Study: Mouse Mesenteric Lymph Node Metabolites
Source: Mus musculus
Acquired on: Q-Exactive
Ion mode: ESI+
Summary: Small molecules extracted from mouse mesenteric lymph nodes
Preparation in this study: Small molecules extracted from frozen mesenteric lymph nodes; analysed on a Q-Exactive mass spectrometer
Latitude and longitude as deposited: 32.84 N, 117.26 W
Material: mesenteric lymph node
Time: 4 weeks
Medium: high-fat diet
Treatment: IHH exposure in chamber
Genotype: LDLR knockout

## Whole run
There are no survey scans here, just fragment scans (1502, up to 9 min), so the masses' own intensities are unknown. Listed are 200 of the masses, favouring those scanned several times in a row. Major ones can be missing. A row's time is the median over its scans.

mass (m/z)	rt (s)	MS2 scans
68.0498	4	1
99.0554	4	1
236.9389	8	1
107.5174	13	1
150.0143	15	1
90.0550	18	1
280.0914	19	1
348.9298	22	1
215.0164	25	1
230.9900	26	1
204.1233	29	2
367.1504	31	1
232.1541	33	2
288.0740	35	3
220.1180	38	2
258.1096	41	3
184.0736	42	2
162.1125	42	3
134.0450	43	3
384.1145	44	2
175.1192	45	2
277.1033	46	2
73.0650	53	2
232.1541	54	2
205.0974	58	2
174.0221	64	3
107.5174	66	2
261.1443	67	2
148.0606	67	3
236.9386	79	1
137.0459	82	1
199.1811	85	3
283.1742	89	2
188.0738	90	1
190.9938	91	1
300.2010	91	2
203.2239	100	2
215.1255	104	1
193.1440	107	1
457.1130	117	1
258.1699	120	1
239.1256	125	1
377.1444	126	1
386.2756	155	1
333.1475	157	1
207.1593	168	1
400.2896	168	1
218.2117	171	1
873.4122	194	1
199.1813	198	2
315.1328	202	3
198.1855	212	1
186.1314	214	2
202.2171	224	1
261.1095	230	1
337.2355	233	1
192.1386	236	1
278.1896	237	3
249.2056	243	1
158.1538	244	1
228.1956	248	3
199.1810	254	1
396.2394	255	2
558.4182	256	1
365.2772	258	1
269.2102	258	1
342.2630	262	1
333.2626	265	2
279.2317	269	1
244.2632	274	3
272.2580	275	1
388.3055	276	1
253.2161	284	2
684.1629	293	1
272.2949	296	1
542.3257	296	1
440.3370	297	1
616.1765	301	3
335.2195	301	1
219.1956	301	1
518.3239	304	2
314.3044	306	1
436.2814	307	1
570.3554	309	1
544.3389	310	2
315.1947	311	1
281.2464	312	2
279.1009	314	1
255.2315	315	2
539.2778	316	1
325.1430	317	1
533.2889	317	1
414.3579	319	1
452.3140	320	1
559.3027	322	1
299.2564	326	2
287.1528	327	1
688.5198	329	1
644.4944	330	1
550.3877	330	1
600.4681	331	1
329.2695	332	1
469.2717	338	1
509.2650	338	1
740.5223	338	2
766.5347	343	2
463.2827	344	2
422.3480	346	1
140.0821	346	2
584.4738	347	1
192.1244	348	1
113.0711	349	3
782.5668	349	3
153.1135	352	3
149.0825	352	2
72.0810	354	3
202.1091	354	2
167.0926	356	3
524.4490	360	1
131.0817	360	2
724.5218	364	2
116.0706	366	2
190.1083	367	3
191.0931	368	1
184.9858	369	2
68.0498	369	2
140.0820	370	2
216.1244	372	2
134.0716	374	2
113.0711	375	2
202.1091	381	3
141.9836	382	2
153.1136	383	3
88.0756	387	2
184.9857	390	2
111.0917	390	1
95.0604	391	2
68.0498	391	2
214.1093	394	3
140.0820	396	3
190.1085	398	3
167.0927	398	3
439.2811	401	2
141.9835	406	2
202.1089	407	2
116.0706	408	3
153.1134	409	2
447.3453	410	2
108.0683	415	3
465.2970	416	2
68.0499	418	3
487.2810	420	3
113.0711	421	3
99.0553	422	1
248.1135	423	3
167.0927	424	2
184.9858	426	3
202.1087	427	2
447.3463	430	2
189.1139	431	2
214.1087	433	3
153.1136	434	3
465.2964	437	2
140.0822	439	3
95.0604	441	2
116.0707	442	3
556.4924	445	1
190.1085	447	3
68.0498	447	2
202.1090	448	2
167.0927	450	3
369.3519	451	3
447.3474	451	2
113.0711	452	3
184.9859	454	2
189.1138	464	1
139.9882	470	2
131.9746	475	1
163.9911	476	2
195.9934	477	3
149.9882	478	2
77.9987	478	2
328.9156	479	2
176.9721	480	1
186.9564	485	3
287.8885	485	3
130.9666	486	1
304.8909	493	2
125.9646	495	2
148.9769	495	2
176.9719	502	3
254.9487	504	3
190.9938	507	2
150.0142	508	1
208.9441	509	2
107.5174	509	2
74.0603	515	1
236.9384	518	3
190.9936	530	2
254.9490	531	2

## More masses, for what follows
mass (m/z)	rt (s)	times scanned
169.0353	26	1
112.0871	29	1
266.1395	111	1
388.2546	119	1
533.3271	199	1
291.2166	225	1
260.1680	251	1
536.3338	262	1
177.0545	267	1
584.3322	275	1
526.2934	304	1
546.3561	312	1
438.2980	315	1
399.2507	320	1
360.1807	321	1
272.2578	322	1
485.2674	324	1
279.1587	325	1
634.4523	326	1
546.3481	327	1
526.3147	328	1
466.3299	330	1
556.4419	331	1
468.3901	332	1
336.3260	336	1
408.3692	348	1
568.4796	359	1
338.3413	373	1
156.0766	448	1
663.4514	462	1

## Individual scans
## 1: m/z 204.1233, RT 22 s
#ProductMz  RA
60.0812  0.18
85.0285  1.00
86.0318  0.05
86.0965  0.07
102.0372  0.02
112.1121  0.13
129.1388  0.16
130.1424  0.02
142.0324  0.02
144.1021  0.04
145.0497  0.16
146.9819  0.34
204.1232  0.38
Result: [M]+ of C9H18NO4; a weak lead is Acetylcarnitine, CC(=O)OC(CC(=O)O)C[N+](C)(C)C or something close to it.
Fragment ions: 60.0812: C3H10N+; 85.0285: C4H5O2+; 86.0965: C5H12N+; 112.1121: C7H14N+ (C2H4O4 lost); 145.0497: C6H9O4+ (C3H9N lost); 204.1232: precursor

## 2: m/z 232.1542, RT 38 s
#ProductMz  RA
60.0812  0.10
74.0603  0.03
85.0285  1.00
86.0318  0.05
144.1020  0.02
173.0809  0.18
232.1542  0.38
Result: CAR 4:0, C11H21NO4, [M+H]+ (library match).
Fragment ions: 60.0812: C3H10N+; 85.0285: C4H5O2+; 144.1020: C7H14NO2+ (C4H8O2 lost); 173.0809: C8H13O4+ (C3H9N lost); 232.1542: precursor

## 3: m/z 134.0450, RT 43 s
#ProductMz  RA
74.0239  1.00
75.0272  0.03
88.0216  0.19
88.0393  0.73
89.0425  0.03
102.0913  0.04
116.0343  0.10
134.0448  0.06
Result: Aspartic acid, NC(CC(=O)O)C(=O)O; C4H7NO4, [M+H]+. No standard was run. Likely class: Carboxylic acids and derivatives.
Fragment ions: 74.0239: C2H4NO2+ (C2H4O2 lost); 88.0393: C3H6NO2+ (CH2O2 lost); 116.0343: C4H6NO3+ (H2O lost); 134.0448: precursor
Possible structures for C4H7NO4 [M+H]+ (probability): 96% Aspartic acid, NC(CC(=O)O)C(=O)O; 4% other

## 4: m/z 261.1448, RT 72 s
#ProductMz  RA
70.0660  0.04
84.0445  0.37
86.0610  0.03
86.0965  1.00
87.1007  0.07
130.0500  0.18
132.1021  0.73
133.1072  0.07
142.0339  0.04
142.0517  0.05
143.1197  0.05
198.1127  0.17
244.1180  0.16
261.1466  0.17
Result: Putatively gamma-Glutamylleucine (C11H20N2O5, [M+H]+): CC(C)CC(NC(=O)CCC(N)C(=O)O)C(=O)O Regioisomers cannot be ruled out by MS2.
Fragment ions: 84.0445: C4H6NO+; 86.0610: C4H8NO+; 86.0965: C5H12N+; 130.0500: C5H8NO3+; 132.1021: C6H14NO2+; 198.1127: C10H16NO3+ (CH5NO2 lost); 244.1180: C11H18NO5+ (NH3 lost); 261.1466: precursor

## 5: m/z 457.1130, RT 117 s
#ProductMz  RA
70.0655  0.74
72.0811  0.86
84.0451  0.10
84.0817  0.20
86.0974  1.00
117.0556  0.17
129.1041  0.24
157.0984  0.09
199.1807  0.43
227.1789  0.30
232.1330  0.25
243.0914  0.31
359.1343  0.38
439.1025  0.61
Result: Tentatively flavin mononucleotide, Cc1cc2nc3c(O)nc(=O)nc-3n(CC(O)C(O)C(O)COP(=O)(O)O)c2cc1C (C17H21N4O9P, [M+H]+).
Fragment ions: 70.0655: C4H8N+; 72.0811: C4H10N+; 84.0451: C4H6NO+; 84.0817: C5H10N+; 86.0974: C5H12N+; 117.0556: C5H9O3+; 157.0984: C7H13N2O2+; 232.1330: C14H18NO2+; 243.0914: C17H11N2+; 359.1343: C17H19N4O5+ (H3PO4 lost); 439.1025: C17H20N4O8P+ (H2O lost)
Possible structures for C17H21N4O9P [M+H]+ (probability): 59% flavin mononucleotide, Cc1cc2nc3c(O)nc(=O)nc-3n(CC(O)C(O)C(O)COP(=O)(O)O)c2cc1C; 14% Cc1cc2nc3c(=O)[nH]c(=O)nc-3n(CC(O)C(OP(=O)(O)O)C(O)CO)c2cc1C; 9% Cc1cc2nc3c(=O)[nH]c(=O)nc-3n(CC(O)C(O)C(CO)OP(=O)(O)O)c2cc1C; 6% Cc1ccc2c(nc3c(=O)[nH]c(=O)nc-3n2CC(O)C(O)C(O)COP(=O)(O)O)c1C; 5% Cc1cc2nc3c(=O)n(P(=O)(O)O)c(=O)nc-3n(CC(O)C(O)C(O)CO)c2cc1C; 7% other

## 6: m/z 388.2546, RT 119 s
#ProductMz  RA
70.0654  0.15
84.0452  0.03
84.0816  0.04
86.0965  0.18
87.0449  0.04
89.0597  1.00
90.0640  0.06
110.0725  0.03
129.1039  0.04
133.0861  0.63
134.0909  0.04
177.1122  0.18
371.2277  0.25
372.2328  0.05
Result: Likely Octaethylene glycol, OCCOCCOCCOCCOCCOCCOCCOCCO (C16H34O9, [M+NH4]+).
Fragment ions: 87.0449: C4H7O2+; 89.0597: C4H9O2+ (piece *CCOCCO); 133.0861: C6H13O3+ (piece *CCOCCOCCO); 177.1122: C8H17O4+ (piece *CCOCCOCCOCCO); 371.2277: C16H35O9+ (NH3 lost)
Possible structures for C16H34O9 [M+NH4]+ (probability): 89% Octaethylene glycol, OCCOCCOCCOCCOCCOCCOCCOCCO; 11% other

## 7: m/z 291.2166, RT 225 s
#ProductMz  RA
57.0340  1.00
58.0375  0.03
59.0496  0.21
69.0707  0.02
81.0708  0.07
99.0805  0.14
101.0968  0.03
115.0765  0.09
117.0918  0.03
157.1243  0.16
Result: [M+H]+ of C15H30O5; a weak lead is C=CCOCC(C)OCC(C)OCC(C)OCC(C)O or something close to it.
Fragment ions: 57.0340: C3H5O+; 59.0496: C3H7O+; 81.0708: C6H9+; 99.0805: C6H11O+; 115.0765: C6H11O2+
Possible structures for C15H30O5 [M+H]+ (probability): 40% C=CCOCC(C)OCC(C)OCC(C)OCC(C)O; 18% 2-[2-[2-(2-prop-2-enoxypropoxy)propoxy]propoxy]propan-1-ol, C=CCOC(C)COC(C)COC(C)COC(C)CO; 42% other

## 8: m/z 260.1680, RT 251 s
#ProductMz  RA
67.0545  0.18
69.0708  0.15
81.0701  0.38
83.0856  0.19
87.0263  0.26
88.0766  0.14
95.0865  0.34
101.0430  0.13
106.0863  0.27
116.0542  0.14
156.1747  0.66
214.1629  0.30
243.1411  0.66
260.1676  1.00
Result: Tentatively 2-nonyl-1,3-thiazolidine-4-carboxylic acid, CCCCCCCCCC1NC(C(=O)O)CS1 (C13H25NO2S, [M+H]+).
Fragment ions: 67.0545: C5H7+; 69.0708: C5H9+; 81.0701: C6H9+; 83.0856: C6H11+; 87.0263: C4H7S+; 88.0766: C4H10NO+; 95.0865: C7H11+; 101.0430: C5H9S+; 106.0863: C4H12NO2+; 156.1747: C10H22N+; 214.1629: C12H24NS+ (CH2O2 lost); 243.1411: C13H23O2S+ (NH3 lost); 260.1676: precursor
Possible structures for C13H25NO2S [M+H]+ (probability): 56% 2-nonyl-1,3-thiazolidine-4-carboxylic acid, CCCCCCCCCC1NC(C(=O)O)CS1; 44% other

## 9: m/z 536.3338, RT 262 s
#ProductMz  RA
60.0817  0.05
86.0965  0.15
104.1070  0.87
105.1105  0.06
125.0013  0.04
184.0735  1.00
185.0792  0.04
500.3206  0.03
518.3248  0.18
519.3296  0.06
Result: Tentatively the lipid LPC 18:2;O (C26H50NO8P, [M+H]+).
Fragment ions: 60.0817: C3H10N+; 86.0965: C5H12N+; 104.1070: C5H14NO+; 184.0735: C5H15NO4P+; 518.3248: C26H49NO7P+ (H2O lost)

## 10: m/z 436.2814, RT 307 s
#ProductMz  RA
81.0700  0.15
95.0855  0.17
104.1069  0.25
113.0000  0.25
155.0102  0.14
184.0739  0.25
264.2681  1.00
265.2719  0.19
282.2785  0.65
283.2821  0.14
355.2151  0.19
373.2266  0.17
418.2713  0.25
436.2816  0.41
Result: Tentatively the lipid LPE O-16:2 (C21H42NO6P, [M+H]+).
Fragment ions: 81.0700: C6H9+; 95.0855: C7H11+; 104.1069: C5H14NO+; 113.0000: CH6O4P+; 155.0102: C3H8O5P+; 184.0739: C5H15NO4P+; 264.2681: C18H34N+; 282.2785: C18H36NO+; 418.2713: C21H41NO5P+ (H2O lost); 436.2816: precursor

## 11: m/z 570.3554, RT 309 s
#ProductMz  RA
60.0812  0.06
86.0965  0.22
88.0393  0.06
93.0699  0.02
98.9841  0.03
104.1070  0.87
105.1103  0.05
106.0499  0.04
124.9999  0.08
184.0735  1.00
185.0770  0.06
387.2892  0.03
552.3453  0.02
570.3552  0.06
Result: Lipid: LPC 22:5 (C30H52NO7P, [M+H]+).
Fragment ions: 60.0812: C3H10N+; 86.0965: C5H12N+; 88.0393: C3H6NO2+; 104.1070: C5H14NO+; 124.9999: C2H6O4P+; 184.0735: C5H15NO4P+; 570.3552: precursor

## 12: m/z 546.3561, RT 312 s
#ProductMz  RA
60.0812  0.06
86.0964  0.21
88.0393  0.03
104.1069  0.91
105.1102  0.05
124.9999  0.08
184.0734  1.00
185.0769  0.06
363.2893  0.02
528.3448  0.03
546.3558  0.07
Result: Fragments are those of a lysophosphatidylcholine. Mass fits LPC 20:3, C28H52NO7P, as [M+H]+.
Fragment ions: 60.0812: C3H10N+; 86.0964: C5H12N+; 104.1069: C5H14NO+; 124.9999: C2H6O4P+; 184.0734: C5H15NO4P+; 546.3558: precursor

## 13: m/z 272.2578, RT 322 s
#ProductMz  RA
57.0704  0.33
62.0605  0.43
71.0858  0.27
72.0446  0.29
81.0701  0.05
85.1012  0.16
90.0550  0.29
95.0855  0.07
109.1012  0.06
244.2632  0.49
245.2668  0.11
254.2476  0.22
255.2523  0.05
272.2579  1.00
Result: [M+H]+ of NAE 14:0, C16H33NO2 (rule-based lipid annotation).
Fragment ions: 57.0704: C4H9+; 62.0605: C2H8NO+; 71.0858: C5H11+; 72.0446: C3H6NO+; 81.0701: C6H9+; 85.1012: C6H13+; 90.0550: C3H8NO2+; 95.0855: C7H11+; 109.1012: C8H13+; 244.2632: C15H34NO+ (CO lost); 254.2476: C16H32NO+ (H2O lost); 272.2579: precursor

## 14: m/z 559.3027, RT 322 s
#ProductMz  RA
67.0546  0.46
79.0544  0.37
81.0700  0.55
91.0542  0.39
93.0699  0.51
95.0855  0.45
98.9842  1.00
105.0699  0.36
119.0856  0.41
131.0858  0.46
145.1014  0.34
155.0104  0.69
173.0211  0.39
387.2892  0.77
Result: Tentatively the lipid LPG 22:5 (C28H47O9P, [M+H]+).
Fragment ions: 67.0546: C5H7+; 79.0544: C6H7+; 81.0700: C6H9+; 91.0542: C7H7+; 93.0699: C7H9+; 95.0855: C7H11+; 98.9842: H4O4P+; 105.0699: C8H9+; 119.0856: C9H11+; 131.0858: C10H11+; 145.1014: C11H13+; 155.0104: C3H8O5P+; 173.0211: C3H10O6P+; 387.2892: C25H39O3+

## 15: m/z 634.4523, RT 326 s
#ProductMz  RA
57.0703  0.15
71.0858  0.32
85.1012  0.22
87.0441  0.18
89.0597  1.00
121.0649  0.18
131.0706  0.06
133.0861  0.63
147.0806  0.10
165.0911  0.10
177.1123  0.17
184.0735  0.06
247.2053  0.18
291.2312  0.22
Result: C33H60O10, seen as [M+NH4]+. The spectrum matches Nonoxynol-9, CCCCCCCCCc1ccc(OCCOCCOCCOCCOCCOCCOCCOCCOCCO)cc1 (MSI level 2).
Fragment ions: 57.0703: C4H9+ (piece *CCCC); 71.0858: C5H11+ (piece *CCCCC); 85.1012: C6H13+ (piece *CCCCCC); 87.0441: C4H7O2+; 89.0597: C4H9O2+ (piece *CCOCCO); 121.0649: C8H9O+; 131.0706: C6H11O3+; 133.0861: C6H13O3+ (piece *CCOCCOCCO); 147.0806: C10H11O+; 165.0911: C10H13O2+; 177.1123: C8H17O4+ (piece *CCOCCOCCOCCO); 247.2053: C17H27O+ (piece *CCOc1ccc(CCCCCCCCC)cc1); 291.2312: C19H31O2+ (piece *CCOCCOc1ccc(CCCCCCCCC)cc1)

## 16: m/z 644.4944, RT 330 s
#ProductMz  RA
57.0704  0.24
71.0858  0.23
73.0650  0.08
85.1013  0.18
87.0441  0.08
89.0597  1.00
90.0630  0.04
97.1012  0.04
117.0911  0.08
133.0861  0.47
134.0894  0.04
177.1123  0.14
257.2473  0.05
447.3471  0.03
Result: [M+NH4]+ of C32H66O11; a weak lead is CCCCCCCCCCCCOCCOCCOCCOCCOCCOCCOCCOCCOCCOCCO or something close to it.
Fragment ions: 57.0704: C4H9+; 71.0858: C5H11+; 73.0650: C4H9O+; 85.1013: C6H13+; 87.0441: C4H7O2+; 89.0597: C4H9O2+; 97.1012: C7H13+; 117.0911: C6H13O2+; 133.0861: C6H13O3+; 177.1123: C8H17O4+; 257.2473: C16H33O2+

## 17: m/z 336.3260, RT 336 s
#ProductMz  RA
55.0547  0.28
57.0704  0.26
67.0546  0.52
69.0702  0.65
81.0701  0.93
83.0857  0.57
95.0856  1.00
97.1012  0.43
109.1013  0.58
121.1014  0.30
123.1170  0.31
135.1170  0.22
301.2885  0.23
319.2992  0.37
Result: Tentatively the lipid FA 22:2 amide (C22H41NO, [M+H]+).
Fragment ions: 55.0547: C4H7+; 57.0704: C4H9+; 67.0546: C5H7+; 69.0702: C5H9+; 81.0701: C6H9+; 83.0857: C6H11+; 95.0856: C7H11+; 97.1012: C7H13+; 109.1013: C8H13+; 121.1014: C9H13+; 123.1170: C9H15+; 135.1170: C10H15+; 301.2885: C22H37+ (H2O + NH3 lost); 319.2992: C22H39O+ (NH3 lost)

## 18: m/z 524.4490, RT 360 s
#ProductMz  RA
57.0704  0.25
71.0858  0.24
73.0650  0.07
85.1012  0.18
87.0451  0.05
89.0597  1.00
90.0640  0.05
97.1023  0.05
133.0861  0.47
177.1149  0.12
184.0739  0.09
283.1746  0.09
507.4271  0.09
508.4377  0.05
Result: [M+NH4]+ of C28H58O7; a weak lead is CCCCCCCCCCCCCCCCOCCOCCOCCOCCOCCOCCO or something close to it.
Fragment ions: 57.0704: C4H9+; 71.0858: C5H11+; 73.0650: C4H9O+; 85.1012: C6H13+; 87.0451: C4H7O2+; 97.1023: C7H13+; 283.1746: C12H27O7+; 507.4271: C28H59O7+ (NH3 lost)

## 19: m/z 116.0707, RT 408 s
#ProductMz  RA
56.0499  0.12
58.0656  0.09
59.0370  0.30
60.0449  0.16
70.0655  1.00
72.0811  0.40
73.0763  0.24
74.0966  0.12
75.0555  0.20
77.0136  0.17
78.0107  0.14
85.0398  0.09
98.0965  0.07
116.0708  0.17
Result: Likely Proline, O=C(O)C1CCCN1 (C5H9NO2, [M+H]+).
Fragment ions: 56.0499: C3H6N+ (C2H4O2 lost); 58.0656: C3H8N+ (C2H2O2 lost); 60.0449: C2H6NO+ (C3H4O lost); 70.0655: C4H8N+ pyrrolinium (proline/pyrrolidine immonium); 72.0811: C4H10N+ (CO2 lost); 116.0708: precursor
Possible structures for C5H9NO2 [M+H]+ (probability): 71% Proline, O=C(O)C1CCCN1; 5% 2-(prop-1-enylamino)acetic acid, CC=CNCC(=O)O; 24% other

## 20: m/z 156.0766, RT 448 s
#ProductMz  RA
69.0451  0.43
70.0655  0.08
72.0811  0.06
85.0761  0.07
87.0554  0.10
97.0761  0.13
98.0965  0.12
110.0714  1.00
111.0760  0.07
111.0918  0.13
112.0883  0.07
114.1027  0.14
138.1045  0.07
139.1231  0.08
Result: Tentatively histidine, NC(Cc1c[nH]cn1)C(=O)O (C6H9N3O2, [M+H]+).
Fragment ions: 69.0451: C3H5N2+ (C3H5NO2 lost); 70.0655: C4H8N+ (C2H2N2O2 lost); 72.0811: C4H10N+ (C2N2O2 lost); 85.0761: C4H9N2+ (C2HNO2 lost); 87.0554: C3H7N2O+ (C3H3NO lost); 97.0761: C5H9N2+ (CHNO2 lost); 110.0714: C5H8N3+ (CH2O2 lost)
Possible structures for C6H9N3O2 [M+H]+ (probability): 63% histidine, NC(Cc1c[nH]cn1)C(=O)O; 37% other

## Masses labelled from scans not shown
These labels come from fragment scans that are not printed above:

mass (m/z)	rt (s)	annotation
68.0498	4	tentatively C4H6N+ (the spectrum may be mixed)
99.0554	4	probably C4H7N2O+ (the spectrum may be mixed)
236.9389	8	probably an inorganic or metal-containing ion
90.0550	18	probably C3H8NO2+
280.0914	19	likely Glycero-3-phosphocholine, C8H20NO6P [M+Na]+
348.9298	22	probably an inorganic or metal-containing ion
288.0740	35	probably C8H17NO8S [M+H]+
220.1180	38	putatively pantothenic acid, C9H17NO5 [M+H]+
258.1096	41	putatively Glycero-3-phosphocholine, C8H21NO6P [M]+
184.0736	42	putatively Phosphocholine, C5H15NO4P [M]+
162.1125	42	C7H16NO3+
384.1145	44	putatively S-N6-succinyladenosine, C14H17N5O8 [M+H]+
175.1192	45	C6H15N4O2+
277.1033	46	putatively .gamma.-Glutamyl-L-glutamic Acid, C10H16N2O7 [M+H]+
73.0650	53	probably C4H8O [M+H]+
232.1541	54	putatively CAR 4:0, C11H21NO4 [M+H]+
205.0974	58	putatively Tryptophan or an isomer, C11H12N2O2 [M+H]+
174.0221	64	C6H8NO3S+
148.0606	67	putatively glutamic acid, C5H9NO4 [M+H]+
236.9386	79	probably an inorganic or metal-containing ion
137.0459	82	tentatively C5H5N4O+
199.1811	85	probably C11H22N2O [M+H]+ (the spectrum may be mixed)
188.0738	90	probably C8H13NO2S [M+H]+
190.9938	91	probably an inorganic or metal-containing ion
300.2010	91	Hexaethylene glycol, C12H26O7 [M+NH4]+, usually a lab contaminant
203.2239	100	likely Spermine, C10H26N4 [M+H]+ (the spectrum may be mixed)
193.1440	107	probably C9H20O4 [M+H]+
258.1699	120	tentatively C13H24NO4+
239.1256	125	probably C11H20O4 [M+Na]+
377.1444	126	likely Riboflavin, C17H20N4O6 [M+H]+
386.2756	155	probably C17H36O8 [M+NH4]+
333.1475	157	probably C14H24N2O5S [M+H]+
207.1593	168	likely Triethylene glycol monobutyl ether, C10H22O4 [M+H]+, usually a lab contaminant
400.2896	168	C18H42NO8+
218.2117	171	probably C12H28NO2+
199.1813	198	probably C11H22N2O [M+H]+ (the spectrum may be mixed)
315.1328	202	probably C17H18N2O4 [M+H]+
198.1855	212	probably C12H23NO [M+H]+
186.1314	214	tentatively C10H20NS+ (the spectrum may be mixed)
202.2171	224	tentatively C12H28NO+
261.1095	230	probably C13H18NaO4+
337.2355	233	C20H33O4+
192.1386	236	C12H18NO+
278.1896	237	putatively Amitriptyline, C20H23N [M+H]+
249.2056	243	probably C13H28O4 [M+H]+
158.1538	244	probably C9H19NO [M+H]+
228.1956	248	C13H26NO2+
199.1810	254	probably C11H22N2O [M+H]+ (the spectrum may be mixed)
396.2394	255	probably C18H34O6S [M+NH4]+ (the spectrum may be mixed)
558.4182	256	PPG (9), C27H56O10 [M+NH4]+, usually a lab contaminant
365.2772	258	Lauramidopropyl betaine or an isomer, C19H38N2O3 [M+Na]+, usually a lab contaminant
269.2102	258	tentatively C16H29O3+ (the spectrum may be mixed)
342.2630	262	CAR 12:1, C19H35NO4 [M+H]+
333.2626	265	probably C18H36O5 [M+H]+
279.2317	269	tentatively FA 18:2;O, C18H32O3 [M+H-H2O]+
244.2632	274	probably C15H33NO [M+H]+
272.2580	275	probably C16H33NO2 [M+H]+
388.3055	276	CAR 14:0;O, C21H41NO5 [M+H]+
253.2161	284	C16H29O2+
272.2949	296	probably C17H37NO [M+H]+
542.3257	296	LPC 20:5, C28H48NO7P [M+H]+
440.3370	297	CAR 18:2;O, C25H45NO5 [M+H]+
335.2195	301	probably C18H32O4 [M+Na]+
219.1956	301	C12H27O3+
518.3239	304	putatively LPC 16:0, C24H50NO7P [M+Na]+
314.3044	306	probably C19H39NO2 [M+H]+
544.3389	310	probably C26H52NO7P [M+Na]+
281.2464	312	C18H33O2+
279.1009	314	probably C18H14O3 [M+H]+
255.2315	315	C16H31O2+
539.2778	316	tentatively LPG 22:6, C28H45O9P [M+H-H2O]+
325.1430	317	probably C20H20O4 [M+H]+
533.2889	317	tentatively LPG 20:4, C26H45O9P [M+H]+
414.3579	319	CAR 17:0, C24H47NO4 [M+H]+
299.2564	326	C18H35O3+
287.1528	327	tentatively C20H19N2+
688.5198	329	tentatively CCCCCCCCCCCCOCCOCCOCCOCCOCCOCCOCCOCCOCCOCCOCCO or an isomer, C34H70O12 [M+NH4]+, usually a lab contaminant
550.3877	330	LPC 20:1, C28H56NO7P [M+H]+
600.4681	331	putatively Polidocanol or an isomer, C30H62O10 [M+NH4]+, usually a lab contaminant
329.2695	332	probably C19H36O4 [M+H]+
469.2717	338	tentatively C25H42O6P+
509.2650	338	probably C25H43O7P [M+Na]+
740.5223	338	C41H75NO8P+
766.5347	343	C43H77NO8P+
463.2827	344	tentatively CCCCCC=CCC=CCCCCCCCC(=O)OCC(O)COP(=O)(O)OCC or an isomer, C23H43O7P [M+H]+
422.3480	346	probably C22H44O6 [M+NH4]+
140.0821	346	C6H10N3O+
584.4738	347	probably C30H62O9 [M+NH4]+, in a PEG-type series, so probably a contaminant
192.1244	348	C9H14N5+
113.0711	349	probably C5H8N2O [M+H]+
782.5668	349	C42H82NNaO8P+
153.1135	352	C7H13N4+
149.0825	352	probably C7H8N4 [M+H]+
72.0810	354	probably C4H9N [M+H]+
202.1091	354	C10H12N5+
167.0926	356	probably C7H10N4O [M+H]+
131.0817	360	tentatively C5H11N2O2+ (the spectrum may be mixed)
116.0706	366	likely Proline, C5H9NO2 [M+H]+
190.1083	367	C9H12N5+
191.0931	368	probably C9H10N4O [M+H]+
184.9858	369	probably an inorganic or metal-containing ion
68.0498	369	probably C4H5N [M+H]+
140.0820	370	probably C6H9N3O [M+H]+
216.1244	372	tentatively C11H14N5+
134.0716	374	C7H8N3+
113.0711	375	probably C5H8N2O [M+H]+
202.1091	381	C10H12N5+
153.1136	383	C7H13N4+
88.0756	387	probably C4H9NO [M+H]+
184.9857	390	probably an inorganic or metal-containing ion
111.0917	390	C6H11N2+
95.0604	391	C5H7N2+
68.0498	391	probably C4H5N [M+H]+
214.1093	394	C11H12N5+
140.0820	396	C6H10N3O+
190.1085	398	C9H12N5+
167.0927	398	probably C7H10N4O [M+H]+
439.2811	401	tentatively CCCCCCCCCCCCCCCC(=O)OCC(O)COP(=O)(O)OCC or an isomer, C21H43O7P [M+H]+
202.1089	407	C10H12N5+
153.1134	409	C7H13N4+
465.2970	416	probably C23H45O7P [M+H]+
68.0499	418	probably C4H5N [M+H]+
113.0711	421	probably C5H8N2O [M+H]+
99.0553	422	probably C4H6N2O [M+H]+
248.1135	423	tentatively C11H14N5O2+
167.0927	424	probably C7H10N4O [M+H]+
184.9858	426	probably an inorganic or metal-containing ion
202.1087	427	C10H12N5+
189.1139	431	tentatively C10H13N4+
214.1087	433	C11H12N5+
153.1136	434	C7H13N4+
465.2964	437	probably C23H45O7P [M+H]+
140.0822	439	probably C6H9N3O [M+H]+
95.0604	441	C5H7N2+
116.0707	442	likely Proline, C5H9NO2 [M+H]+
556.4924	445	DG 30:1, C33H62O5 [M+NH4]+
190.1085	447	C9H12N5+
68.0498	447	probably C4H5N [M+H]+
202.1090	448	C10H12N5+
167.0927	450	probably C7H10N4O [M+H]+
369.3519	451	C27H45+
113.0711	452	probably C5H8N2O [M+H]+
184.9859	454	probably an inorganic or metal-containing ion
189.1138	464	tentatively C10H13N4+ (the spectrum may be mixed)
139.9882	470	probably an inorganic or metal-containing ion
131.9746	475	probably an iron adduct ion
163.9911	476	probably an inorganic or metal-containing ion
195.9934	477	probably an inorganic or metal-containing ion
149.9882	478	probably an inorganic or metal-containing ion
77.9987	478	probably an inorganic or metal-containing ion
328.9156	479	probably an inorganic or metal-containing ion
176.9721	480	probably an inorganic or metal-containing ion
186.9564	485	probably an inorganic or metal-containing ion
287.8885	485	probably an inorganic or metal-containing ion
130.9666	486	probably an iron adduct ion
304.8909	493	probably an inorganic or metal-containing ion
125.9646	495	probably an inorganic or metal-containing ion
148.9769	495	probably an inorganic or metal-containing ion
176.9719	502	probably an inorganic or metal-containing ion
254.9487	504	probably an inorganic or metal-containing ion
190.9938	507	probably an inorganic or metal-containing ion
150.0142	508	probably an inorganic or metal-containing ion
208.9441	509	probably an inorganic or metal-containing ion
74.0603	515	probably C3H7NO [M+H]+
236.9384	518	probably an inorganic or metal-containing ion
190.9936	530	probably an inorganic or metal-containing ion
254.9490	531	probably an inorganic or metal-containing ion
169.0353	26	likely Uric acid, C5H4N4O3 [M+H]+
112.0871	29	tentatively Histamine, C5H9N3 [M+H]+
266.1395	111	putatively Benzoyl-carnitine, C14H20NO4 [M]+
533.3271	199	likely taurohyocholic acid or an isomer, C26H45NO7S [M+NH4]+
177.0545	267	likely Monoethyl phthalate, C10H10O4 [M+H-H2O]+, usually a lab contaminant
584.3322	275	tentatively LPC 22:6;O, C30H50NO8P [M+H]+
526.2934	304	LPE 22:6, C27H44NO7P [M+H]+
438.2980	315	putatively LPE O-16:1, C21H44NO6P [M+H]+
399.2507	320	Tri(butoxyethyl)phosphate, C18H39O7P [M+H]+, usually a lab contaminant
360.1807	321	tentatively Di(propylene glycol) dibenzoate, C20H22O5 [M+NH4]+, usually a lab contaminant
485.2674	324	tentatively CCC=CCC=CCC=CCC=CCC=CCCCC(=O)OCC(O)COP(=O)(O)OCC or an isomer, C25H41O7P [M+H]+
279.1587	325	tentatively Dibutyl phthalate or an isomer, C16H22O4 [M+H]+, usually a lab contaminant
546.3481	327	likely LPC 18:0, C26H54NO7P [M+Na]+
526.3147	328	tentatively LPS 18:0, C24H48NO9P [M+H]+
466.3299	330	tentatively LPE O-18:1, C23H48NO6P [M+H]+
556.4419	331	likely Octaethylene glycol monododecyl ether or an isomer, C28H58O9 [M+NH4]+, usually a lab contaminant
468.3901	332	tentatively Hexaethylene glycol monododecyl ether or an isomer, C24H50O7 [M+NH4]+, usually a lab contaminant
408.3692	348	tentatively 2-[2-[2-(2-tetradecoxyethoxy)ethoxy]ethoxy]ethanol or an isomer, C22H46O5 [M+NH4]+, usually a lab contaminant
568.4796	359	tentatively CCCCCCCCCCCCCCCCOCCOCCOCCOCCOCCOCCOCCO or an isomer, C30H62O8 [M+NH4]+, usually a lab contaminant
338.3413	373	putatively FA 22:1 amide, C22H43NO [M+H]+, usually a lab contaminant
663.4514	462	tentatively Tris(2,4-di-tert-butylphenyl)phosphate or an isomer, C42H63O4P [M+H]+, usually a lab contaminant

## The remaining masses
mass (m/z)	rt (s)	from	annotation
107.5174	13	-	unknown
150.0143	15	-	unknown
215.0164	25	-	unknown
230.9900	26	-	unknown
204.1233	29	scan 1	tentatively Acetylcarnitine or an isomer, C9H18NO4 [M]+
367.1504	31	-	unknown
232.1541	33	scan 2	putatively CAR 4:0, C11H21NO4 [M+H]+
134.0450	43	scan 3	Aspartic acid, C4H7NO4 [M+H]+
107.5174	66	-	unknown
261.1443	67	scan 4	putatively gamma-Glutamylleucine or an isomer, C11H20N2O5 [M+H]+
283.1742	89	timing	probably [M+H]+ of the molecule that gives 300.2010 (Hexaethylene glycol), usually a lab contaminant
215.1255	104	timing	probably [M+Na]+ of the molecule that gives 193.1440 (C9H20O4)
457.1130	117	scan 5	tentatively flavin mononucleotide, C17H21N4O9P [M+H]+
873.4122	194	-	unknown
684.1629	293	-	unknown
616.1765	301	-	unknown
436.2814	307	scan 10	tentatively LPE O-16:2, C21H42NO6P [M+H]+
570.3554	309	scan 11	LPC 22:5, C30H52NO7P [M+H]+
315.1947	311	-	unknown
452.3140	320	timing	probably [M+K]+ of the molecule that gives 414.3579 (CAR 17:0)
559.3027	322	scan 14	tentatively LPG 22:5, C28H47O9P [M+H]+
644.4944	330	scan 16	tentatively CCCCCCCCCCCCOCCOCCOCCOCCOCCOCCOCCOCCOCCOCCO or an isomer, C32H66O11 [M+NH4]+, usually a lab contaminant
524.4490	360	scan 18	tentatively CCCCCCCCCCCCCCCCOCCOCCOCCOCCOCCOCCO or an isomer, C28H58O7 [M+NH4]+, usually a lab contaminant
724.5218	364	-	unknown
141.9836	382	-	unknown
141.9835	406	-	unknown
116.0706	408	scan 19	likely Proline, C5H9NO2 [M+H]+
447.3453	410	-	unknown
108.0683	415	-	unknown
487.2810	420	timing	probably [M+Na]+ of the molecule that gives 465.2970 (C23H45O7P)
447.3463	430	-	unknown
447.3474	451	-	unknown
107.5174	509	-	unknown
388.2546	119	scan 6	likely Octaethylene glycol, C16H34O9 [M+NH4]+, usually a lab contaminant
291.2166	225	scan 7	tentatively C=CCOCC(C)OCC(C)OCC(C)OCC(C)O or an isomer, C15H30O5 [M+H]+, usually a lab contaminant
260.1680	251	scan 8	tentatively 2-nonyl-1,3-thiazolidine-4-carboxylic acid, C13H25NO2S [M+H]+
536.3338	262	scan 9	tentatively LPC 18:2;O, C26H50NO8P [M+H]+
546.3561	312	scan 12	LPC 20:3, C28H52NO7P [M+H]+
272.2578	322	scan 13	NAE 14:0, C16H33NO2 [M+H]+
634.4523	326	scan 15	putatively Nonoxynol-9, C33H60O10 [M+NH4]+, usually a lab contaminant
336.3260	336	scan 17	tentatively FA 22:2 amide, C22H41NO [M+H]+, usually a lab contaminant
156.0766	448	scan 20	tentatively histidine, C6H9N3O2 [M+H]+

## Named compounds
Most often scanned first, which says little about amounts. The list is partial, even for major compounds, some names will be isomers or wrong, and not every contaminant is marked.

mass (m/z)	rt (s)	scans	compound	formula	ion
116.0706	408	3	likely Proline	C5H9NO2	[M+H]+
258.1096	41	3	putatively Glycero-3-phosphocholine	C8H21NO6P	[M]+
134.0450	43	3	Aspartic acid	C4H7NO4	[M+H]+
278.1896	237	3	putatively Amitriptyline	C20H23N	[M+H]+
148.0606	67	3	putatively glutamic acid	C5H9NO4	[M+H]+
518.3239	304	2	putatively LPC 16:0	C24H50NO7P	[M+Na]+
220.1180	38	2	putatively pantothenic acid	C9H17NO5	[M+H]+
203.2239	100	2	likely Spermine (the spectrum may be mixed)	C10H26N4	[M+H]+
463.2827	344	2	tentatively CCCCCC=CCC=CCCCCCCCC(=O)OCC(O)COP(=O)(O)OCC or an isomer	C23H43O7P	[M+H]+
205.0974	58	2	putatively Tryptophan or an isomer	C11H12N2O2	[M+H]+
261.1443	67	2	putatively gamma-Glutamylleucine or an isomer	C11H20N2O5	[M+H]+
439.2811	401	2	tentatively CCCCCCCCCCCCCCCC(=O)OCC(O)COP(=O)(O)OCC or an isomer	C21H43O7P	[M+H]+
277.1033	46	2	putatively .gamma.-Glutamyl-L-glutamic Acid	C10H16N2O7	[M+H]+
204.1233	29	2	tentatively Acetylcarnitine or an isomer	C9H18NO4	[M]+
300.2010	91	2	Hexaethylene glycol, usually a lab contaminant	C12H26O7	[M+NH4]+
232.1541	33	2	putatively CAR 4:0	C11H21NO4	[M+H]+
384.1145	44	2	putatively S-N6-succinyladenosine	C14H17N5O8	[M+H]+
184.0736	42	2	putatively Phosphocholine	C5H15NO4P	[M]+
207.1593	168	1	likely Triethylene glycol monobutyl ether, usually a lab contaminant	C10H22O4	[M+H]+
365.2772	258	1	Lauramidopropyl betaine or an isomer, usually a lab contaminant	C19H38N2O3	[M+Na]+
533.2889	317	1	tentatively LPG 20:4	C26H45O9P	[M+H]+
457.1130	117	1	tentatively flavin mononucleotide	C17H21N4O9P	[M+H]+
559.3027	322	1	tentatively LPG 22:5	C28H47O9P	[M+H]+
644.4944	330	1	tentatively CCCCCCCCCCCCOCCOCCOCCOCCOCCOCCOCCOCCOCCOCCO or an isomer, usually a lab contaminant	C32H66O11	[M+NH4]+
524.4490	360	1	tentatively CCCCCCCCCCCCCCCCOCCOCCOCCOCCOCCOCCO or an isomer, usually a lab contaminant	C28H58O7	[M+NH4]+
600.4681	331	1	putatively Polidocanol or an isomer, usually a lab contaminant	C30H62O10	[M+NH4]+
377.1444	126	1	likely Riboflavin	C17H20N4O6	[M+H]+
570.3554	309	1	LPC 22:5	C30H52NO7P	[M+H]+
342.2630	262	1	CAR 12:1	C19H35NO4	[M+H]+
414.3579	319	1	CAR 17:0	C24H47NO4	[M+H]+
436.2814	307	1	tentatively LPE O-16:2	C21H42NO6P	[M+H]+
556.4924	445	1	DG 30:1	C33H62O5	[M+NH4]+
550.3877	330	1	LPC 20:1	C28H56NO7P	[M+H]+
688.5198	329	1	tentatively CCCCCCCCCCCCOCCOCCOCCOCCOCCOCCOCCOCCOCCOCCOCCO or an isomer, usually a lab contaminant	C34H70O12	[M+NH4]+
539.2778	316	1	tentatively LPG 22:6	C28H45O9P	[M+H-H2O]+
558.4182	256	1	PPG (9), usually a lab contaminant	C27H56O10	[M+NH4]+
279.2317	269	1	tentatively FA 18:2;O	C18H32O3	[M+H-H2O]+
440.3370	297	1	CAR 18:2;O	C25H45NO5	[M+H]+
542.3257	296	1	LPC 20:5	C28H48NO7P	[M+H]+
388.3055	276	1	CAR 14:0;O	C21H41NO5	[M+H]+
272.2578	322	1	NAE 14:0	C16H33NO2	[M+H]+
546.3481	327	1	likely LPC 18:0	C26H54NO7P	[M+Na]+
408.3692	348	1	tentatively 2-[2-[2-(2-tetradecoxyethoxy)ethoxy]ethoxy]ethanol or an isomer, usually a lab contaminant	C22H46O5	[M+NH4]+
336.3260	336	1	tentatively FA 22:2 amide, usually a lab contaminant	C22H41NO	[M+H]+
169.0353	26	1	likely Uric acid	C5H4N4O3	[M+H]+
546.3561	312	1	LPC 20:3	C28H52NO7P	[M+H]+
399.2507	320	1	Tri(butoxyethyl)phosphate, usually a lab contaminant	C18H39O7P	[M+H]+
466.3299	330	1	tentatively LPE O-18:1	C23H48NO6P	[M+H]+
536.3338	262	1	tentatively LPC 18:2;O	C26H50NO8P	[M+H]+
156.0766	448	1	tentatively histidine	C6H9N3O2	[M+H]+
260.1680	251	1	tentatively 2-nonyl-1,3-thiazolidine-4-carboxylic acid	C13H25NO2S	[M+H]+
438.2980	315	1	putatively LPE O-16:1	C21H44NO6P	[M+H]+
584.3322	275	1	tentatively LPC 22:6;O	C30H50NO8P	[M+H]+
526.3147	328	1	tentatively LPS 18:0	C24H48NO9P	[M+H]+
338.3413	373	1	putatively FA 22:1 amide, usually a lab contaminant	C22H43NO	[M+H]+
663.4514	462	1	tentatively Tris(2,4-di-tert-butylphenyl)phosphate or an isomer, usually a lab contaminant	C42H63O4P	[M+H]+
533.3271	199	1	likely taurohyocholic acid or an isomer	C26H45NO7S	[M+NH4]+
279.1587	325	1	tentatively Dibutyl phthalate or an isomer, usually a lab contaminant	C16H22O4	[M+H]+
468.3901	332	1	tentatively Hexaethylene glycol monododecyl ether or an isomer, usually a lab contaminant	C24H50O7	[M+NH4]+
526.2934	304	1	LPE 22:6	C27H44NO7P	[M+H]+
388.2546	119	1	likely Octaethylene glycol, usually a lab contaminant	C16H34O9	[M+NH4]+
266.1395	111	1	putatively Benzoyl-carnitine	C14H20NO4	[M]+
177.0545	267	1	likely Monoethyl phthalate, usually a lab contaminant	C10H10O4	[M+H-H2O]+
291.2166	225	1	tentatively C=CCOCC(C)OCC(C)OCC(C)OCC(C)O or an isomer, usually a lab contaminant	C15H30O5	[M+H]+
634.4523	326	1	putatively Nonoxynol-9, usually a lab contaminant	C33H60O10	[M+NH4]+
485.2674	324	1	tentatively CCC=CCC=CCC=CCC=CCC=CCCCC(=O)OCC(O)COP(=O)(O)OCC or an isomer	C25H41O7P	[M+H]+
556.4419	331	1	likely Octaethylene glycol monododecyl ether or an isomer, usually a lab contaminant	C28H58O9	[M+NH4]+
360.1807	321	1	tentatively Di(propylene glycol) dibenzoate, usually a lab contaminant	C20H22O5	[M+NH4]+
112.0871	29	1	tentatively Histamine	C5H9N3	[M+H]+
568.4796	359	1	tentatively CCCCCCCCCCCCCCCCOCCOCCOCCOCCOCCOCCOCCO or an isomer, usually a lab contaminant	C30H62O8	[M+NH4]+